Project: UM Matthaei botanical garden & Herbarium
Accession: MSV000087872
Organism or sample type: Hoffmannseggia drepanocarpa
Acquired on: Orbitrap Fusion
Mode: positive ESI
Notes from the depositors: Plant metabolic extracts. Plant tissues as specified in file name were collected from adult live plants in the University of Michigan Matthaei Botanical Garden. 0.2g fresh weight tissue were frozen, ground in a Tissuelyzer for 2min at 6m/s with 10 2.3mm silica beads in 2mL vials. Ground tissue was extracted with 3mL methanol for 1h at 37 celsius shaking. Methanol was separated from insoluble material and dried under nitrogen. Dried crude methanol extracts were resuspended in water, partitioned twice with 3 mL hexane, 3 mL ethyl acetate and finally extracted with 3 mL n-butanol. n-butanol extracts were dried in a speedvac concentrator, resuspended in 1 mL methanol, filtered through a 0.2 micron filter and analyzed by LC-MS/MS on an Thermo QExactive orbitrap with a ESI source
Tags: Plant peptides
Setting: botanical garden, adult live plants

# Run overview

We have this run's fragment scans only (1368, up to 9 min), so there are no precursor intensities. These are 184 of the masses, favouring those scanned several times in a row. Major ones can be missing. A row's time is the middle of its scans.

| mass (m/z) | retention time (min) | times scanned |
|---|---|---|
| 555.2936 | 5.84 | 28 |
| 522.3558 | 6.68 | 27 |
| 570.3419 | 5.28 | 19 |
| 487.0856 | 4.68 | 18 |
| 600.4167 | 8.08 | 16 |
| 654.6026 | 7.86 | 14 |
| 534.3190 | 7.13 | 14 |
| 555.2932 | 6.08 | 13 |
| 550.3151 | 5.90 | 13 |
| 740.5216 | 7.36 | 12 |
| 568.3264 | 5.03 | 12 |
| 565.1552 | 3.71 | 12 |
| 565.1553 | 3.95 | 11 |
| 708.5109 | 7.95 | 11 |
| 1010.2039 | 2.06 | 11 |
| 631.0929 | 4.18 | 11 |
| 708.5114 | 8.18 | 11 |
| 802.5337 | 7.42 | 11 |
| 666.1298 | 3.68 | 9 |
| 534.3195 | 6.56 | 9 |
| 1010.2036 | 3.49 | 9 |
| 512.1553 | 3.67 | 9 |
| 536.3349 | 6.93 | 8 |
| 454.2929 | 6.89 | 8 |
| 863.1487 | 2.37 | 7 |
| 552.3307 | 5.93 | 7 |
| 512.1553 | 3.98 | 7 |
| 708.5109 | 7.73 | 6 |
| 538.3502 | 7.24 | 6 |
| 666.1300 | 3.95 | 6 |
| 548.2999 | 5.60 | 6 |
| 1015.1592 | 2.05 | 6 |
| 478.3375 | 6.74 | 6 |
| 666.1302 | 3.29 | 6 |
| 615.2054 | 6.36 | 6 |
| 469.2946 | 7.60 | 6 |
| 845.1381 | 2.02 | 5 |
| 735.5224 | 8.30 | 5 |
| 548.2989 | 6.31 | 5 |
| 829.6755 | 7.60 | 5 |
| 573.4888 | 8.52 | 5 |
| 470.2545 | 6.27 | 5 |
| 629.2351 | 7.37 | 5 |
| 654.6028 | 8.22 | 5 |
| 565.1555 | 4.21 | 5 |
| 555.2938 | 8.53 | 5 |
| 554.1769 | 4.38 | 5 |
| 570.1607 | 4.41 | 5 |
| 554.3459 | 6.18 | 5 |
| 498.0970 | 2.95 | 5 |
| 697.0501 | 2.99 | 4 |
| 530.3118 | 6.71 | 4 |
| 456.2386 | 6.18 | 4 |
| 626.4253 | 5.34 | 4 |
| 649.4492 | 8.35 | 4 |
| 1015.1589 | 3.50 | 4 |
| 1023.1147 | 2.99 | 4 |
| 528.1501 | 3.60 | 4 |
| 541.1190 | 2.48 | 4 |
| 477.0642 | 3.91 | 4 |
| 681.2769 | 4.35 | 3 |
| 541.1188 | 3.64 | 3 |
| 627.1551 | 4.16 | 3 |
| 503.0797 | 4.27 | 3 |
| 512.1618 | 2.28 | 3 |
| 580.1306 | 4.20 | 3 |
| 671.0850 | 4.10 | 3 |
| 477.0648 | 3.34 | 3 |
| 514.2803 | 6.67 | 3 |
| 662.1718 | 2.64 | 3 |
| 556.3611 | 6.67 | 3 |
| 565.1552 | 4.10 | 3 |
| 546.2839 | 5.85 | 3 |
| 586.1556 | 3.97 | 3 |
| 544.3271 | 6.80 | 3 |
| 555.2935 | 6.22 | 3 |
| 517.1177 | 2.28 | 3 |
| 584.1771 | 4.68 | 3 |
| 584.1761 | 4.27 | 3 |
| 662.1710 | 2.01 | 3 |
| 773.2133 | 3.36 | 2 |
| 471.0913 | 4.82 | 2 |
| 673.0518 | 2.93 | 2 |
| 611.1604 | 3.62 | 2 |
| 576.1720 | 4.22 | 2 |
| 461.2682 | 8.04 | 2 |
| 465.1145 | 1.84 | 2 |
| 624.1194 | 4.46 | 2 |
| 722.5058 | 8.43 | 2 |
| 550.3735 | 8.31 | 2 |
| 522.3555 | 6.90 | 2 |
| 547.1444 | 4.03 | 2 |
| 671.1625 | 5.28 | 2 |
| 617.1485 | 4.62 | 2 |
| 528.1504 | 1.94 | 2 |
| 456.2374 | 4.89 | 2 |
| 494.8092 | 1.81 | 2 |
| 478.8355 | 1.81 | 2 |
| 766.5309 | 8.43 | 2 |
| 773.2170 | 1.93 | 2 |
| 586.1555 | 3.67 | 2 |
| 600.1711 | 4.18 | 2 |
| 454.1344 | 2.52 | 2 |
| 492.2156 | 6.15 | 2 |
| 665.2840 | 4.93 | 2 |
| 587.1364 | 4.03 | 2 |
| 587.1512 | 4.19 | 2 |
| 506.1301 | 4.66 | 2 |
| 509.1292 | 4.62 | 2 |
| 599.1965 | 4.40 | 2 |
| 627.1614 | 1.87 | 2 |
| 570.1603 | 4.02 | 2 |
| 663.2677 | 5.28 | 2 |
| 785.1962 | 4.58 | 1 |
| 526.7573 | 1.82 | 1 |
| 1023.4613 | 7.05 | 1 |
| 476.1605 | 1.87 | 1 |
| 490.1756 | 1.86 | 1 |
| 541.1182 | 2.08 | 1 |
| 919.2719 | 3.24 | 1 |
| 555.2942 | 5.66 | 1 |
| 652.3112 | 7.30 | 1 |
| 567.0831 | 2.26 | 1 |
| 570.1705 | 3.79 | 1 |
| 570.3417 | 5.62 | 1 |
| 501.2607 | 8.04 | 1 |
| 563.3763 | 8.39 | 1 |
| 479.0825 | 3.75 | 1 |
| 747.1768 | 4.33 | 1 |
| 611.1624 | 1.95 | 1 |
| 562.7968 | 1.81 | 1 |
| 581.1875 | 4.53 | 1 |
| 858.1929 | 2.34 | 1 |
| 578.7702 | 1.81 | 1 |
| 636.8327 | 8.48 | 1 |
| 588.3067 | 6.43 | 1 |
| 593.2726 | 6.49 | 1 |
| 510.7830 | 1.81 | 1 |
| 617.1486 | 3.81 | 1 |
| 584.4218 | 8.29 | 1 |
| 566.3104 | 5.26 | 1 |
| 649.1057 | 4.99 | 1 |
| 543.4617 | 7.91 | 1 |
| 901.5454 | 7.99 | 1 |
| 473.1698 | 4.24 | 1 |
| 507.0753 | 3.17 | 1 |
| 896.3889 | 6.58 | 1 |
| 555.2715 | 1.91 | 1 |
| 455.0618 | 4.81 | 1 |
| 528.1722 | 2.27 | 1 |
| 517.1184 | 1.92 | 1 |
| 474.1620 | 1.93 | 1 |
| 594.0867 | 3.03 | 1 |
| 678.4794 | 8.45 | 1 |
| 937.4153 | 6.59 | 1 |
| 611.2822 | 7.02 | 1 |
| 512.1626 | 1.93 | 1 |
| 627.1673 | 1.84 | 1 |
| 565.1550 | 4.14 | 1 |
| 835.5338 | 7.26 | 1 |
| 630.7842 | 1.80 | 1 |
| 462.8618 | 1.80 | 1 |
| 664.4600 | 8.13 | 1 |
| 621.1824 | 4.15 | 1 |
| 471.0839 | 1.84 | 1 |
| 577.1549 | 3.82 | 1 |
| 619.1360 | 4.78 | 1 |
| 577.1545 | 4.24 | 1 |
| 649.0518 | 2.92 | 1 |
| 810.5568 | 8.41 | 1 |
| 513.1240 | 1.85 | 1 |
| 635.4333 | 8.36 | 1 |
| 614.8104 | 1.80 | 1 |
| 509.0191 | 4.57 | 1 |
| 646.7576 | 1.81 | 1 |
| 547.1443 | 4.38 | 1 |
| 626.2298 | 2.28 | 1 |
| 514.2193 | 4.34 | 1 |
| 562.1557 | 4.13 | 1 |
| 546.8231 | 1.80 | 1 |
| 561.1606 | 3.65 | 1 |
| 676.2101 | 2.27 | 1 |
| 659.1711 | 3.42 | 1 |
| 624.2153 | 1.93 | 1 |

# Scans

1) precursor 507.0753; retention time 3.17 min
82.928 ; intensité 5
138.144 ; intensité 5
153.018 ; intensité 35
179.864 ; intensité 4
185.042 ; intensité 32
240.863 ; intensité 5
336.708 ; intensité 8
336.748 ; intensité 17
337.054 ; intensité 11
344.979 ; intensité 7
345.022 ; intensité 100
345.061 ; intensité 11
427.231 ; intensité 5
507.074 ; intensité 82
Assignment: [M+Na]+ of C20H20O14; a weak lead is O=C(Oc1cc(C(=O)OC2OC(CO)C(O)C(O)C2O)cc(O)c1O)c1cc(O)c(O)c(O)c1 or something close to it. (p = 0.51).
Structure candidates for C20H20O14 [M+Na]+, most likely first: O=C(Oc1cc(C(=O)OC2OC(CO)C(O)C(O)C2O)cc(O)c1O)c1cc(O)c(O)c(O)c1 0.12; none of these 0.88
Fragment ions: 507.074 C20H20NaO14+ (precursor); 345.061 C17H13O8+ loss of C3H7NaO6; 345.022 C14H10NaO9+ loss of C6H10O5; 337.054 C13H14NaO9+ loss of C7H6O5; 185.042 C6H10NaO5+; 153.018 C7H5O4+

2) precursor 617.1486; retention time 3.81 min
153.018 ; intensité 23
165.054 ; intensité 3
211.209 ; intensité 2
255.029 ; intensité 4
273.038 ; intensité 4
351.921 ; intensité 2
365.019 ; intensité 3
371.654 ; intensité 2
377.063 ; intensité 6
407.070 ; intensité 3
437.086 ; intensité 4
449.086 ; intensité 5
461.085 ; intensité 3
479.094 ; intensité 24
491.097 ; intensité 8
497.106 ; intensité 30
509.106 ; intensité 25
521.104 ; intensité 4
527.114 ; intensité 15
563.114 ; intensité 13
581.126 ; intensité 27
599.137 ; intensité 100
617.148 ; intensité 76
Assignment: Likely Vicenin 2, O=c1cc(-c2ccc(O)cc2)oc2c(C3OC(CO)C(O)C(O)C3O)c(O)c(C3OC(CO)C(O)C(O)C3O)c(O)c12 (C27H30O15, [M+Na]+). (p = 0.82).
Structure candidates for C27H30O15 [M+Na]+, most likely first: Vicenin 2, O=c1cc(-c2ccc(O)cc2)oc2c(C3OC(CO)C(O)C(O)C3O)c(O)c(C3OC(CO)C(O)C(O)C3O)c(O)c12 0.82; O=c1c(-c2ccc(O)cc2)coc2c(C3OC(CO)C(O)C(O)C3O)c(O)c(C3OC(CO)C(O)C(O)C3O)c(O)c12 0.04; none of these 0.14
Fragment ions: 617.148 C27H30NaO15+ (precursor); 599.137 C27H28NaO14+ loss of H2O; 509.106 C24H22NaO11+ loss of C3H8O4; 479.094 C23H20NaO10+ loss of C4H10O5; 377.063 C19H14NaO7+; 153.018 C7H5O4+

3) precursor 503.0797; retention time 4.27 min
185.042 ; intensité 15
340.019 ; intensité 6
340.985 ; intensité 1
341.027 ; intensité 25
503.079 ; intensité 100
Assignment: [M+Na]+ of C21H20O13; a weak lead is Myricetin-3-O-galactoside, O=c1c(OC2OC(CO)C(O)C(O)C2O)c(-c2cc(O)c(O)c(O)c2)oc2cc(O)cc(O)c12 or something close to it. (p = 0.65). Class: Flavonoids.
Fragment ions: 503.079 C21H20NaO13+ (precursor); 341.027 C15H10NaO8+ loss of C6H10O5; 340.019 C15H9NaO8+•; 185.042 C6H10NaO5+

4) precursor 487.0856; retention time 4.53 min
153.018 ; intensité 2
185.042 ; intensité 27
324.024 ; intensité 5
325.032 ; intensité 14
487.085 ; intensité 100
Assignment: [M+Na]+ of C21H20O12; a weak lead is Hyperoside, O=c1c(OC2OC(CO)C(O)C(O)C2O)c(-c2ccc(O)c(O)c2)oc2cc(O)cc(O)c12 or something close to it. (p = 0.65). Class: Flavonoids.
Fragment ions: 487.085 C21H20NaO12+ (precursor); 325.032 C15H10NaO7+ loss of C6H10O5; 324.024 C15H9NaO7+•; 185.042 C6H10NaO5+; 153.018 C7H5O4+

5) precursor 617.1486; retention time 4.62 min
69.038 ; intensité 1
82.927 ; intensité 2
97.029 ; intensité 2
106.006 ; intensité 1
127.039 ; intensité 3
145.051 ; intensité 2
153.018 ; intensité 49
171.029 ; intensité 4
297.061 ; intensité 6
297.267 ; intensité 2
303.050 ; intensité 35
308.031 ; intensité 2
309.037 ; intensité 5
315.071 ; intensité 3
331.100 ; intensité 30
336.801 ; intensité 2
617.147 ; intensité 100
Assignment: [M+Na]+ of C27H30O15; a weak lead is kaempferol-3-O-rutinoside, CC1OC(OCC2OC(Oc3c(-c4ccc(O)cc4)oc4cc(O)cc(O)c4c3=O)C(O)C(O)C2O)C(O)C(O)C1O or something close to it. (p = 0.64).
Fragment ions: 617.147 C27H30NaO15+ (precursor); 331.100 C12H20NaO9+; 315.071 C13H15O9+; 309.037 C15H10NaO6+; 303.050 C15H11O7+; 297.061 C13H13O8+; 171.029 C7H7O5+; 153.018 C7H5O4+; 127.039 C6H7O3+; 97.029 C5H5O2+

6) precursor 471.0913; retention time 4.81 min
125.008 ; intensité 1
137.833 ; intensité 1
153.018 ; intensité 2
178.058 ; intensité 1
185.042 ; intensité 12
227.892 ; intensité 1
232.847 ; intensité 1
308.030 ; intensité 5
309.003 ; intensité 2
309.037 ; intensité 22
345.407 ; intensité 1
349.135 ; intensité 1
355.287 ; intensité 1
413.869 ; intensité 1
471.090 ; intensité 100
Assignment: [M+Na]+ of C21H20O11; probably Kaempferol-3-O-glucoside, O=c1c(OC2OC(CO)C(O)C(O)C2O)c(-c2ccc(O)cc2)oc2cc(O)cc(O)c12 or a near isomer. (p = 0.79).
Fragment ions: 471.090 C21H20NaO11+ (precursor); 309.037 C15H10NaO6+ loss of C6H10O5; 308.030 C15H9NaO6+•; 185.042 C6H10NaO5+; 153.018 C7H5O4+

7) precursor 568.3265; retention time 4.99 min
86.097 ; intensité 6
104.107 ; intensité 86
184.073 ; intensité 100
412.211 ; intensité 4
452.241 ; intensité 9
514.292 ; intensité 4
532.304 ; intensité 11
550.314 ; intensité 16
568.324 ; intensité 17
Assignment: Tentatively the lipid PC 18:1;O2 (C26H50NO10P, [M+H]+). (p = 0.82).
Fragment ions: 568.324 C26H51NO10P+ (precursor); 550.314 C26H49NO9P+ loss of H2O; 532.304 C26H47NO8P+ loss of 2 H2O; 452.241 C20H39NO8P+ loss of C6H12O2; 184.073 C5H15NO4P+; 104.107 C5H14NO+; 86.097 C5H12N+

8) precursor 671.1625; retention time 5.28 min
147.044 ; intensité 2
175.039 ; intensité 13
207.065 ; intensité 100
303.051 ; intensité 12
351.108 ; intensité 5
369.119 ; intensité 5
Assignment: [M+H]+ of C32H30O16; a weak lead is COc1cc(C=CC(=O)OCC2OC(Oc3c(-c4ccc(O)c(O)c4)oc4cc(O)cc(O)c4c3=O)C(O)C(O)C2O)cc(OC)c1O or something close to it. (p = 0.52). Class: Flavonoids.
Structure candidates for C32H30O16 [M+H]+, most likely first: COc1cc(C=CC(=O)OCC2OC(Oc3c(-c4ccc(O)c(O)c4)oc4cc(O)cc(O)c4c3=O)C(O)C(O)C2O)cc(OC)c1O 0.15; COc1cc(C=CC(=O)OCC2OC(Oc3cc(O)c4c(=O)c(O)c(-c5ccc(O)c(O)c5)oc4c3)C(O)C(O)C2O)cc(OC)c1O (in silico) 0.07; COc1cc(C=CC(=O)OCC2OC(Oc3cc4oc(-c5ccc(O)c(O)c5)cc(=O)c4c(O)c3O)C(O)C(O)C2O)cc(OC)c1O (in silico) 0.04; none of these 0.74
Fragment ions: 369.119 C17H21O9+; 351.108 C17H19O8+; 303.051 C15H11O7+; 207.065 C11H11O4+; 175.039 C10H7O3+

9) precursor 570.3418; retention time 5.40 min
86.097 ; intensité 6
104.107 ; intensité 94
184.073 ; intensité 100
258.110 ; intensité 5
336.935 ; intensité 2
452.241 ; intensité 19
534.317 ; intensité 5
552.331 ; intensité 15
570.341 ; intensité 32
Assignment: Tentatively the lipid LPC 18:1;O3 (C26H52NO10P, [M+H]+). (p = 0.95).
Fragment ions: 570.341 C26H53NO10P+ (precursor); 552.331 C26H51NO9P+ loss of H2O; 534.317 C26H49NO8P+ loss of 2 H2O; 452.241 C20H39NO8P+ loss of C6H14O2; 258.110 C8H21NO6P+; 184.073 C5H15NO4P+; 104.107 C5H14NO+; 86.097 C5H12N+

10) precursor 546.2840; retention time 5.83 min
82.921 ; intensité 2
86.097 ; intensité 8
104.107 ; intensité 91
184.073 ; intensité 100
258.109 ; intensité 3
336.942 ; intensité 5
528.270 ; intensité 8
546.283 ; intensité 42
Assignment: Tentatively the lipid LPC 18:5;O2 (C26H44NO9P, [M+H]+). (p = 0.68).
Fragment ions: 546.283 C26H45NO9P+ (precursor); 528.270 C26H43NO8P+ loss of H2O; 184.073 C5H15NO4P+; 104.107 C5H14NO+; 86.097 C5H12N+

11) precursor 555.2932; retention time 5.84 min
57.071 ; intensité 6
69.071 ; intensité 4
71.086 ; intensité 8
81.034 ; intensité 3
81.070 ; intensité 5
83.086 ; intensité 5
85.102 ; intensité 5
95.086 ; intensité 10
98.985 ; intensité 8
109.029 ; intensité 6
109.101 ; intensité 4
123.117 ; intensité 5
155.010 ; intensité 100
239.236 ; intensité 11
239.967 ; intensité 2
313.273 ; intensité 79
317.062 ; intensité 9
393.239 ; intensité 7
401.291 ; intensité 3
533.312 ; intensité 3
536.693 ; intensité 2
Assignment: Tentatively the lipid LPI 16:0 (C25H49O12P, [M+H-H2O]+). (p = 0.68).
Fragment ions: 393.239 C19H38O6P+ loss of C6H10O5; 317.062 C9H18O10P+; 313.273 C19H37O3+; 239.236 C16H31O+; 155.010 C3H8O5P+; 123.117 C9H15+; 109.029 C6H5O2+; 98.985 H4O4P+; 95.086 C7H11+; 85.102 C6H13+; 83.086 C6H11+; 81.070 C6H9+; 71.086 C5H11+; 57.071 C4H9+

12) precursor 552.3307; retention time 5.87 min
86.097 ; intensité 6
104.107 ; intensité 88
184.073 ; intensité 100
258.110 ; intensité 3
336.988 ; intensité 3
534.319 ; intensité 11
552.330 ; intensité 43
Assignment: Tentatively the lipid LPC 18:2;O2 (C26H50NO9P, [M+H]+). (p = 0.91).
Fragment ions: 552.330 C26H51NO9P+ (precursor); 534.319 C26H49NO8P+ loss of H2O; 184.073 C5H15NO4P+; 104.107 C5H14NO+; 86.097 C5H12N+

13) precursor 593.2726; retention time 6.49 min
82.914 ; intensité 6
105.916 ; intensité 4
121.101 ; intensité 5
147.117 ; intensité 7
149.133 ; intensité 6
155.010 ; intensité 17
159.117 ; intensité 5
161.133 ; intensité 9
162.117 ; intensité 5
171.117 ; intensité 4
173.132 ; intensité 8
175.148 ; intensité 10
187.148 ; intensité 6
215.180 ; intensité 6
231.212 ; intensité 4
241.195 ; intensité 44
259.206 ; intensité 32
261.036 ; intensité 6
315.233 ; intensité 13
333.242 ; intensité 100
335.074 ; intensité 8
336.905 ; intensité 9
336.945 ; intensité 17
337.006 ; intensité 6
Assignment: Likely the lipid LPI 18:4 (C27H45O12P, [M+H]+). (p = 0.80).
Fragment ions: 335.074 C9H20O11P+; 333.242 C21H33O3+; 315.233 C21H31O2+; 261.036 C6H14O9P+; 259.206 C18H27O+; 241.195 C18H25+; 231.212 C17H27+; 215.180 C16H23+; 187.148 C14H19+; 175.148 C13H19+; 173.132 C13H17+; 171.117 C13H15+; 161.133 C12H17+; 159.117 C12H15+; 155.010 C3H8O5P+; 149.133 C11H17+; 147.117 C11H15+; 121.101 C9H13+

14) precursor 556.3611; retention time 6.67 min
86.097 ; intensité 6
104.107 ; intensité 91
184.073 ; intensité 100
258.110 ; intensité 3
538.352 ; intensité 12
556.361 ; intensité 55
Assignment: Tentatively the lipid LPC 18:0;O2 (C26H54NO9P, [M+H]+). (p = 0.66).
Fragment ions: 556.361 C26H55NO9P+ (precursor); 538.352 C26H53NO8P+ loss of H2O; 184.073 C5H15NO4P+; 104.107 C5H14NO+; 86.097 C5H12N+

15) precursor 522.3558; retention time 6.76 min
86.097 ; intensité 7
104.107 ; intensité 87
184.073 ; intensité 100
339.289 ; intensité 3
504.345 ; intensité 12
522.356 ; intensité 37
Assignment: Lipid: LPC 18:1 (C26H52NO7P, [M+H]+).
Fragment ions: 522.356 C26H53NO7P+ (precursor); 504.345 C26H51NO6P+ loss of H2O; 184.073 C5H15NO4P+; 104.107 C5H14NO+; 86.097 C5H12N+

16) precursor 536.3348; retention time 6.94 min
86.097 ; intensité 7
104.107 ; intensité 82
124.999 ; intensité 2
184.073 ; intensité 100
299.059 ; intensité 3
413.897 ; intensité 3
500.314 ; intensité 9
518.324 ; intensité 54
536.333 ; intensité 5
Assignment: Tentatively the lipid LPC 18:2;O (C26H50NO8P, [M+H]+). (p = 0.94).
Fragment ions: 536.333 C26H51NO8P+ (precursor); 518.324 C26H49NO7P+ loss of H2O; 500.314 C26H47NO6P+ loss of 2 H2O; 184.073 C5H15NO4P+; 104.107 C5H14NO+; 86.097 C5H12N+

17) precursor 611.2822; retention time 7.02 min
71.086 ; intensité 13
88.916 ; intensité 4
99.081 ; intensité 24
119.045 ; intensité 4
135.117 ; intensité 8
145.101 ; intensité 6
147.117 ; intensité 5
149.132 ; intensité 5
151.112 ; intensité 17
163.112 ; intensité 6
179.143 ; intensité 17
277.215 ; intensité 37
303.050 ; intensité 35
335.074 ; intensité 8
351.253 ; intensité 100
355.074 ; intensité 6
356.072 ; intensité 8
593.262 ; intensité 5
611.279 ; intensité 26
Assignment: Tentatively the lipid PI 18:2 (C27H47O13P, [M+H]+). (p = 0.77).
Fragment ions: 611.279 C27H48O13P+ (precursor); 351.253 C21H35O4+; 335.074 C9H20O11P+; 303.050 C15H11O7+; 277.215 C18H29O2+; 179.143 C12H19O+; 163.112 C11H15O+; 151.112 C10H15O+; 149.132 C11H17+; 147.117 C11H15+; 145.101 C11H13+; 135.117 C10H15+; 99.081 C6H11O+; 71.086 C5H11+

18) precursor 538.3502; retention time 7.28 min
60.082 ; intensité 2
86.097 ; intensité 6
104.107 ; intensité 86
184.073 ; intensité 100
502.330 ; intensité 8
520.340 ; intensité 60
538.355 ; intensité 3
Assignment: [M+H]+ of LPC 18:1;O, C26H52NO8P. (p = 0.90).
Fragment ions: 538.355 C26H53NO8P+ (precursor); 520.340 C26H51NO7P+ loss of H2O; 502.330 C26H49NO6P+ loss of 2 H2O; 184.073 C5H15NO4P+; 104.107 C5H14NO+; 86.097 C5H12N+

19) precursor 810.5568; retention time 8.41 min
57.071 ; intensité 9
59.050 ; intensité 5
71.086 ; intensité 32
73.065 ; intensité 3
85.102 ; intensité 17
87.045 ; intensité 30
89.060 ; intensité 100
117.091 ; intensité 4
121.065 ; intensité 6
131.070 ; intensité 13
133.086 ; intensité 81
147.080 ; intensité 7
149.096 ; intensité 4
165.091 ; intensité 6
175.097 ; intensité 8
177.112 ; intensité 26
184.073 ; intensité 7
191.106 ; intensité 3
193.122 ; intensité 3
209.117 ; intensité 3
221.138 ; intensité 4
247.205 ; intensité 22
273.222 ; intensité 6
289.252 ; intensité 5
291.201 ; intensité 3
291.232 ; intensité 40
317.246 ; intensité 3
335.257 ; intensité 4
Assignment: [M+NH4]+ of C41H76O14; a weak lead is CCCCCCCCCc1ccc(OCCOCCOCCOCCOCCOCCOCCOCCOCCOCCOCCOCCOCCO)cc1 or something close to it. (p = 0.52).
Structure candidates for C41H76O14 [M+NH4]+, most likely first: CCCCCCCCCc1ccc(OCCOCCOCCOCCOCCOCCOCCOCCOCCOCCOCCOCCOCCO)cc1 0.23; CCCCCCC(C)(C)c1ccc(OCCOCCOCCOCCOCCOCCOCCOCCOCCOCCOCCOCCOCCO)cc1 0.05; CCC(C)CCC(CC)c1ccc(OCCOCCOCCOCCOCCOCCOCCOCCOCCOCCOCCOCCOCCO)cc1 0.05; CCCCCC(C)(CC)c1ccc(OCCOCCOCCOCCOCCOCCOCCOCCOCCOCCOCCOCCOCCO)cc1 0.03; none of these 0.64
Fragment ions: 291.232 C19H31O2+; 289.252 C20H33O+; 273.222 C19H29O+; 247.205 C17H27O+; 177.112 C8H17O4+; 175.097 C8H15O4+; 165.091 C10H13O2+; 149.096 C10H13O+; 147.080 C10H11O+; 133.086 C6H13O3+; 131.070 C6H11O3+; 121.065 C8H9O+; 117.091 C6H13O2+; 89.060 C4H9O2+; 87.045 C4H7O2+; 85.102 C6H13+; 71.086 C5H11+; 59.050 C3H7O+; 57.071 C4H9+

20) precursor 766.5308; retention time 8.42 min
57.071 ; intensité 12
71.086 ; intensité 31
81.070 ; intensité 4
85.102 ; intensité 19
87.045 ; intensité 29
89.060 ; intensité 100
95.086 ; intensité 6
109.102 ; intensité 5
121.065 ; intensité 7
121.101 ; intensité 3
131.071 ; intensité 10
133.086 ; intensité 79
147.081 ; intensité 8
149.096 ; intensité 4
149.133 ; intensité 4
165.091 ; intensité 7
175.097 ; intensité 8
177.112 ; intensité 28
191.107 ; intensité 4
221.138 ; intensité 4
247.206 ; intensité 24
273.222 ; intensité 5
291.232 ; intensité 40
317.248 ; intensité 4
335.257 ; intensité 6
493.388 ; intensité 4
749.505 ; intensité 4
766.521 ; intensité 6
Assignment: [M+NH4]+ of C39H72O13; a weak lead is CCCCCCCCCc1ccc(OCCOCCOCCOCCOCCOCCOCCOCCOCCOCCOCCOCCO)cc1 or something close to it. (p = 0.52).
Structure candidates for C39H72O13 [M+NH4]+, most likely first: CCCCCCCCCc1ccc(OCCOCCOCCOCCOCCOCCOCCOCCOCCOCCOCCOCCO)cc1 0.33; CCCCCCC(C)(C)c1ccc(OCCOCCOCCOCCOCCOCCOCCOCCOCCOCCOCCOCCO)cc1 0.04; none of these 0.63
Fragment ions: 749.505 C39H73O13+ loss of NH3; 335.257 C21H35O3+; 317.248 C21H33O2+; 291.232 C19H31O2+; 273.222 C19H29O+; 247.206 C17H27O+; 221.138 C10H21O5+; 191.107 C12H15O2+; 177.112 C8H17O4+; 175.097 C8H15O4+; 165.091 C10H13O2+; 147.081 C10H11O+; 133.086 C6H13O3+; 131.071 C6H11O3+; 121.065 C8H9O+; 109.102 C8H13+; 95.086 C7H11+; 89.060 C4H9O2+; 87.045 C4H7O2+; 85.102 C6H13+; 71.086 C5H11+; 57.071 C4H9+

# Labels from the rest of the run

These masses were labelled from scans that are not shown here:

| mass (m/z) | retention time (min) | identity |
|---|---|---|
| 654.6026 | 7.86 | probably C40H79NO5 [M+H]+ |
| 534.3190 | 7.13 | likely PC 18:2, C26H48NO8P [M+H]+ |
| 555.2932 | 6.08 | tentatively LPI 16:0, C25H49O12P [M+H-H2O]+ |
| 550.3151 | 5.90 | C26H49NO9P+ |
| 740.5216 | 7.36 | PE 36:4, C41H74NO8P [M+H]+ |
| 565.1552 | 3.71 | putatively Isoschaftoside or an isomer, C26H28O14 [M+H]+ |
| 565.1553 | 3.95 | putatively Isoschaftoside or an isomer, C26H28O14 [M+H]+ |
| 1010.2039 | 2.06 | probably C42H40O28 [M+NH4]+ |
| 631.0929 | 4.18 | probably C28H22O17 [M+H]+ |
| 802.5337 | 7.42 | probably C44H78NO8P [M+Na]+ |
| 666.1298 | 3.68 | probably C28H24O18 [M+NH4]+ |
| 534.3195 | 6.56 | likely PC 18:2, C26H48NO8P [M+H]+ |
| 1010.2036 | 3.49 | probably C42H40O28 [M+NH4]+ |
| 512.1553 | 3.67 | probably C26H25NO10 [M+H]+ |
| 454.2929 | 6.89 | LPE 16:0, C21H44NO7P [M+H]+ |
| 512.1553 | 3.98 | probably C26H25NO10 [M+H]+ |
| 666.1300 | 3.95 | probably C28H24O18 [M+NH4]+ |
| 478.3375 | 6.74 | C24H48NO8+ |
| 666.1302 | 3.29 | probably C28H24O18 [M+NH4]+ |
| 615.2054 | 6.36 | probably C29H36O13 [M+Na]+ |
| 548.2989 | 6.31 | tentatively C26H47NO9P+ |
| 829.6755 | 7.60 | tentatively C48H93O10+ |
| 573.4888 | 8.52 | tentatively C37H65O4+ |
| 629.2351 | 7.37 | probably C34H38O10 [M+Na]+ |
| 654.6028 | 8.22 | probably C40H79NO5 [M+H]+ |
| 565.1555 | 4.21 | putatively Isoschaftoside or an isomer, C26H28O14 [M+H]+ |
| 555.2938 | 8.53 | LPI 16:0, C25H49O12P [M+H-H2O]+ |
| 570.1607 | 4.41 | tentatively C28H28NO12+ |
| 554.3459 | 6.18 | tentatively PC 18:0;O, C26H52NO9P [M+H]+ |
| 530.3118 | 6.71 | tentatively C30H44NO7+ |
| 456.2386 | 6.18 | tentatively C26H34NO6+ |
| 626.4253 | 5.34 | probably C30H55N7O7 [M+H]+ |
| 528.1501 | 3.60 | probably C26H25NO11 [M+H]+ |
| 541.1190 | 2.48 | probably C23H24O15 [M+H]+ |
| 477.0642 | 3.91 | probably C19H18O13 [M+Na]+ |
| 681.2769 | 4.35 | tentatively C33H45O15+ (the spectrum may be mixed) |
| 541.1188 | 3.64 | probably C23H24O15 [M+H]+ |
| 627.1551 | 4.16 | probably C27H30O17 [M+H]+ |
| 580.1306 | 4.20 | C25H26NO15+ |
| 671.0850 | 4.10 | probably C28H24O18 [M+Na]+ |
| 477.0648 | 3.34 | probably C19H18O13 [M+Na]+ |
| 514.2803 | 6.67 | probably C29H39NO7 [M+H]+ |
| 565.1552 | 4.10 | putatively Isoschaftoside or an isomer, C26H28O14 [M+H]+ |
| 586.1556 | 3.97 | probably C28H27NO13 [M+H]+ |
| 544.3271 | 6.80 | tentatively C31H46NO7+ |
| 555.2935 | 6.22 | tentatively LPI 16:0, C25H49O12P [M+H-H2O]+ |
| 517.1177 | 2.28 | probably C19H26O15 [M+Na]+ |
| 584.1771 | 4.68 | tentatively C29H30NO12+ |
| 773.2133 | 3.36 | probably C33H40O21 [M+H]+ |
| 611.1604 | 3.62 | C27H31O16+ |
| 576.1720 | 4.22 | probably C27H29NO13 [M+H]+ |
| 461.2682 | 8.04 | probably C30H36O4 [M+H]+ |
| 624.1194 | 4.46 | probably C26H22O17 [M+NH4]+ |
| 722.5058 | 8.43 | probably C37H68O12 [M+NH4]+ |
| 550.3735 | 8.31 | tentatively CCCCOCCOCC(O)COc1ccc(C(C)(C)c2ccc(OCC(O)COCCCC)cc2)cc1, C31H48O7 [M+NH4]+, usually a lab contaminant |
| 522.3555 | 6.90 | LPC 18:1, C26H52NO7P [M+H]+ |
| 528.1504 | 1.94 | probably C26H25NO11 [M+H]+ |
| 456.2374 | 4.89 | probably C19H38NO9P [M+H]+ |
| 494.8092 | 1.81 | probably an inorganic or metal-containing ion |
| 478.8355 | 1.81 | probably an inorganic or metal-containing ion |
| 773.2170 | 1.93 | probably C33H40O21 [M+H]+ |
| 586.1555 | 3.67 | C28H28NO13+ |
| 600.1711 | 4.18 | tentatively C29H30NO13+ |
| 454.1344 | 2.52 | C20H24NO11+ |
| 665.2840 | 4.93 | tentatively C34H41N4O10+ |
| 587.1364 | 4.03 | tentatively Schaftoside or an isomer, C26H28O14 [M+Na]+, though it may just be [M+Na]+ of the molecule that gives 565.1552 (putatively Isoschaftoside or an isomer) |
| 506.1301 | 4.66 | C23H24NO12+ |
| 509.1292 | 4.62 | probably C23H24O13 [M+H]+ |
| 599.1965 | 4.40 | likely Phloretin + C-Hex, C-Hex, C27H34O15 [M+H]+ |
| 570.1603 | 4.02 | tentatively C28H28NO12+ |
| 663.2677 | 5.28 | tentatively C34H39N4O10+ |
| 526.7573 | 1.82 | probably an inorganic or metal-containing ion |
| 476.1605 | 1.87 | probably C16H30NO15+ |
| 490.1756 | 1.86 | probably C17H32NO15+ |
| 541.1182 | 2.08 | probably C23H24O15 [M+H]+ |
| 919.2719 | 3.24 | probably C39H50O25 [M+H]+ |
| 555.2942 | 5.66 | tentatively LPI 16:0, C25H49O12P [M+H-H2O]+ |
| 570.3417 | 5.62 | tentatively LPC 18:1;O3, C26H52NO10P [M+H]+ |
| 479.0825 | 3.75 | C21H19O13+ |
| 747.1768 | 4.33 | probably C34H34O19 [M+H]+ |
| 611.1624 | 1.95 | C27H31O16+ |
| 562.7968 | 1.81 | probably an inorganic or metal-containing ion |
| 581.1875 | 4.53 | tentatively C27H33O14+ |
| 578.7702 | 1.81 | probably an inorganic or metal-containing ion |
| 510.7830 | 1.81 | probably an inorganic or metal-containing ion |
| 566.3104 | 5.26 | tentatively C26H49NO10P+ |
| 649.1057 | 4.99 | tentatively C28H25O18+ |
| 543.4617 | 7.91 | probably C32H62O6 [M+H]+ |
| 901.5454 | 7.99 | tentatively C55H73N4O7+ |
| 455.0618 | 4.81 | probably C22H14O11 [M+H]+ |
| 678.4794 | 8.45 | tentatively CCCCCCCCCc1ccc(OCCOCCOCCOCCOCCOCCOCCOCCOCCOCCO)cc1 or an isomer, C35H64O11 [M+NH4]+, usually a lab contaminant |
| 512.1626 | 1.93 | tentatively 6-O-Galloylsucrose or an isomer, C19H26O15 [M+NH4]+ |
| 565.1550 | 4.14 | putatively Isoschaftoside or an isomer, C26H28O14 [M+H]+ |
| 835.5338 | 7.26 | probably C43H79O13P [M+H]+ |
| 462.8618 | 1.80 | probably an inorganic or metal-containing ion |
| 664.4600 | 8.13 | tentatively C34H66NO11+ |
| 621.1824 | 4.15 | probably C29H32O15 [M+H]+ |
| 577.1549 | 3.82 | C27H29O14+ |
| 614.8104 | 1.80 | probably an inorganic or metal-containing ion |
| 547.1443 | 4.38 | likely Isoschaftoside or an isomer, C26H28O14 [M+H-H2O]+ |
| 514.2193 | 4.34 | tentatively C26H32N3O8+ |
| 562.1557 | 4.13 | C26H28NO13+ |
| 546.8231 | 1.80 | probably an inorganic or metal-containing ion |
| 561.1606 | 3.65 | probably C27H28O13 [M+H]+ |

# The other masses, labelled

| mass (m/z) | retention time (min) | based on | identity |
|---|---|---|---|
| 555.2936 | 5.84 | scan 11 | tentatively LPI 16:0, C25H49O12P [M+H-H2O]+ |
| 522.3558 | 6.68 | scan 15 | LPC 18:1, C26H52NO7P [M+H]+ |
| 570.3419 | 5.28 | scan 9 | tentatively LPC 18:1;O3, C26H52NO10P [M+H]+ |
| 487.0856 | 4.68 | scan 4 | tentatively Hyperoside or an isomer, C21H20O12 [M+Na]+ |
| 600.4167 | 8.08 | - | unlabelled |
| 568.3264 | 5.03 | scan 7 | tentatively PC 18:1;O2, C26H50NO10P [M+H]+ |
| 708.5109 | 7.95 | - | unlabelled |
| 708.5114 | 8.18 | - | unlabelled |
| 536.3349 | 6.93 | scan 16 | tentatively LPC 18:2;O, C26H50NO8P [M+H]+ |
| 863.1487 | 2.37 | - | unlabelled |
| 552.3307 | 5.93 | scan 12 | tentatively LPC 18:2;O2, C26H50NO9P [M+H]+ |
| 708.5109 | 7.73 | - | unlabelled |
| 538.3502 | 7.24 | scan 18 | LPC 18:1;O, C26H52NO8P [M+H]+ |
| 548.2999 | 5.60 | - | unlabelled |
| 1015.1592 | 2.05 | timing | probably [M+Na]+ of the molecule that gives 1010.2039 (C42H40O28) |
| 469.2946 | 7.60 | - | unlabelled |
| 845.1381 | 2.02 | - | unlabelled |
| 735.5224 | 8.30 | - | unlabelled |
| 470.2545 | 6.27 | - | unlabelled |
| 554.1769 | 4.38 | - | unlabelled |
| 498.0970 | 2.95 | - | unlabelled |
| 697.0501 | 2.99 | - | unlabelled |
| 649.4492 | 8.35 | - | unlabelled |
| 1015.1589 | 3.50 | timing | probably [M+Na]+ of the molecule that gives 1010.2036 (C42H40O28) |
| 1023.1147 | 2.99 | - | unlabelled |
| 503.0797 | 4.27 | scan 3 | tentatively Myricetin-3-O-galactoside or an isomer, C21H20O13 [M+Na]+ |
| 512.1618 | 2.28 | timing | probably [M+NH4]+ of the molecule that gives 517.1177 (C19H26O15) |
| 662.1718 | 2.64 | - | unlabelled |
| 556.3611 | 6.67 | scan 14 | tentatively LPC 18:0;O2, C26H54NO9P [M+H]+ |
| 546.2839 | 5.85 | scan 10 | tentatively LPC 18:5;O2, C26H44NO9P [M+H]+ |
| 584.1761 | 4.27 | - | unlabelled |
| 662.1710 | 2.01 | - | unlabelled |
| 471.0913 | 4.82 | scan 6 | likely Kaempferol-3-O-glucoside or an isomer, C21H20O11 [M+Na]+ |
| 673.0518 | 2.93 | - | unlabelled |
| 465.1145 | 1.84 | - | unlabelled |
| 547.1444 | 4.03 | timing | probably [M+H-H2O]+ of the molecule that gives 565.1552 (putatively Isoschaftoside or an isomer) |
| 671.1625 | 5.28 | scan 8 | tentatively COc1cc(C=CC(=O)OCC2OC(Oc3c(-c4ccc(O)c(O)c4)oc4cc(O)cc(O)c4c3=O)C(O)C(O)C2O)cc(OC)c1O or an isomer, C32H30O16 [M+H]+ |
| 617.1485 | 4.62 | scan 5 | tentatively kaempferol-3-O-rutinoside or an isomer, C27H30O15 [M+Na]+ |
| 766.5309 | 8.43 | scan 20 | tentatively CCCCCCCCCc1ccc(OCCOCCOCCOCCOCCOCCOCCOCCOCCOCCOCCOCCO)cc1 or an isomer, C39H72O13 [M+NH4]+, usually a lab contaminant |
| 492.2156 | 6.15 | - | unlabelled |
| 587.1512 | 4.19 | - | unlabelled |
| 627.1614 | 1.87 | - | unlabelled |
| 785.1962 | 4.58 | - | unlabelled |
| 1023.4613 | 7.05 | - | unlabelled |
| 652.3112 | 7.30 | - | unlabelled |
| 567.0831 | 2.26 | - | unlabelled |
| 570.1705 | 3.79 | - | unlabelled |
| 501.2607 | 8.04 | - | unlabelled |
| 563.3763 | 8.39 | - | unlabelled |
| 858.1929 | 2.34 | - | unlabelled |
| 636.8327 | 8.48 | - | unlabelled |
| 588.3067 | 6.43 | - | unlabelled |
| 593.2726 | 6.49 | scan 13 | likely LPI 18:4, C27H45O12P [M+H]+ |
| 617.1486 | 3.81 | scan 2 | likely Vicenin 2, C27H30O15 [M+Na]+ |
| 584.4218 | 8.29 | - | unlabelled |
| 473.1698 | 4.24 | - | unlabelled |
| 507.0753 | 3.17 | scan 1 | tentatively O=C(Oc1cc(C(=O)OC2OC(CO)C(O)C(O)C2O)cc(O)c1O)c1cc(O)c(O)c(O)c1 or an isomer, C20H20O14 [M+Na]+ |
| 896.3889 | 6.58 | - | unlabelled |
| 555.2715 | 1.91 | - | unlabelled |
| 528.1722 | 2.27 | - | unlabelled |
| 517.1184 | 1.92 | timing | probably [M+Na]+ of the molecule that gives 512.1626 (tentatively 6-O-Galloylsucrose or an isomer) |
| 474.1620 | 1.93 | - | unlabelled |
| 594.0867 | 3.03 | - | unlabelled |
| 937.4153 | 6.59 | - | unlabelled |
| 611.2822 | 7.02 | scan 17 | tentatively PI 18:2, C27H47O13P [M+H]+ |
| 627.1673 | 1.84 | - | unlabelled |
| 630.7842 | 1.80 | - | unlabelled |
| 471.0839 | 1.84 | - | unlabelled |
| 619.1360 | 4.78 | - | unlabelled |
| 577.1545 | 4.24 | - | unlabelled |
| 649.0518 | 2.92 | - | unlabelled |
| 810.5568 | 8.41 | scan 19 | tentatively CCCCCCCCCc1ccc(OCCOCCOCCOCCOCCOCCOCCOCCOCCOCCOCCOCCOCCO)cc1 or an isomer, C41H76O14 [M+NH4]+, usually a lab contaminant |
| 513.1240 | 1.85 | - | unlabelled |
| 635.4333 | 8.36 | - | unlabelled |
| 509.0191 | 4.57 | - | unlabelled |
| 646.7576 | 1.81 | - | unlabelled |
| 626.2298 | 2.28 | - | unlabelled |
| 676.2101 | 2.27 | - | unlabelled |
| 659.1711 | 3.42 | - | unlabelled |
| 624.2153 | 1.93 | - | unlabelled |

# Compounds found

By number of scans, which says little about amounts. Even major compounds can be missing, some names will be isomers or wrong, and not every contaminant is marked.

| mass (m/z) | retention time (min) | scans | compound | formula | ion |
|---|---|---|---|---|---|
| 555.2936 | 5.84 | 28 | tentatively LPI 16:0 | C25H49O12P | [M+H-H2O]+ |
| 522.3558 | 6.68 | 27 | LPC 18:1 | C26H52NO7P | [M+H]+ |
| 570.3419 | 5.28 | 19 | tentatively LPC 18:1;O3 | C26H52NO10P | [M+H]+ |
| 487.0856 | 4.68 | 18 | tentatively Hyperoside or an isomer | C21H20O12 | [M+Na]+ |
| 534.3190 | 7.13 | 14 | likely PC 18:2 | C26H48NO8P | [M+H]+ |
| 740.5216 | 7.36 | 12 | PE 36:4 | C41H74NO8P | [M+H]+ |
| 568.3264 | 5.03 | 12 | tentatively PC 18:1;O2 | C26H50NO10P | [M+H]+ |
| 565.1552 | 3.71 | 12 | putatively Isoschaftoside or an isomer | C26H28O14 | [M+H]+ |
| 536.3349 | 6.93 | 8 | tentatively LPC 18:2;O | C26H50NO8P | [M+H]+ |
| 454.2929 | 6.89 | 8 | LPE 16:0 | C21H44NO7P | [M+H]+ |
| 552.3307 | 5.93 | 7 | tentatively LPC 18:2;O2 | C26H50NO9P | [M+H]+ |
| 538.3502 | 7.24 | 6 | LPC 18:1;O | C26H52NO8P | [M+H]+ |
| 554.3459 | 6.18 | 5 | tentatively PC 18:0;O | C26H52NO9P | [M+H]+ |
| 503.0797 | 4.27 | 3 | tentatively Myricetin-3-O-galactoside or an isomer | C21H20O13 | [M+Na]+ |
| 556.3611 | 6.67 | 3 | tentatively LPC 18:0;O2 | C26H54NO9P | [M+H]+ |
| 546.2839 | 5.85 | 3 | tentatively LPC 18:5;O2 | C26H44NO9P | [M+H]+ |
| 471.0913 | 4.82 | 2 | likely Kaempferol-3-O-glucoside or an isomer | C21H20O11 | [M+Na]+ |
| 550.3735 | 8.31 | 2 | tentatively CCCCOCCOCC(O)COc1ccc(C(C)(C)c2ccc(OCC(O)COCCCC)cc2)cc1, usually a lab contaminant | C31H48O7 | [M+NH4]+ |
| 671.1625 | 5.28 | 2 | tentatively COc1cc(C=CC(=O)OCC2OC(Oc3c(-c4ccc(O)c(O)c4)oc4cc(O)cc(O)c4c3=O)C(O)C(O)C2O)cc(OC)c1O or an isomer | C32H30O16 | [M+H]+ |
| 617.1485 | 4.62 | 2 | tentatively kaempferol-3-O-rutinoside or an isomer | C27H30O15 | [M+Na]+ |
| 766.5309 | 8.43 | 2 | tentatively CCCCCCCCCc1ccc(OCCOCCOCCOCCOCCOCCOCCOCCOCCOCCOCCOCCO)cc1 or an isomer, usually a lab contaminant | C39H72O13 | [M+NH4]+ |
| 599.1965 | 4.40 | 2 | likely Phloretin + C-Hex, C-Hex | C27H34O15 | [M+H]+ |
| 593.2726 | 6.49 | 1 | likely LPI 18:4 | C27H45O12P | [M+H]+ |
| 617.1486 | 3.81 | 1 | likely Vicenin 2 | C27H30O15 | [M+Na]+ |
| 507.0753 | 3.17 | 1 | tentatively O=C(Oc1cc(C(=O)OC2OC(CO)C(O)C(O)C2O)cc(O)c1O)c1cc(O)c(O)c(O)c1 or an isomer | C20H20O14 | [M+Na]+ |
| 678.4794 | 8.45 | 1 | tentatively CCCCCCCCCc1ccc(OCCOCCOCCOCCOCCOCCOCCOCCOCCOCCO)cc1 or an isomer, usually a lab contaminant | C35H64O11 | [M+NH4]+ |
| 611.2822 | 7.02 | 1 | tentatively PI 18:2 | C27H47O13P | [M+H]+ |
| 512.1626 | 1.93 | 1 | tentatively 6-O-Galloylsucrose or an isomer | C19H26O15 | [M+NH4]+ |
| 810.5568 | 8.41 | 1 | tentatively CCCCCCCCCc1ccc(OCCOCCOCCOCCOCCOCCOCCOCCOCCOCCOCCOCCOCCO)cc1 or an isomer, usually a lab contaminant | C41H76O14 | [M+NH4]+ |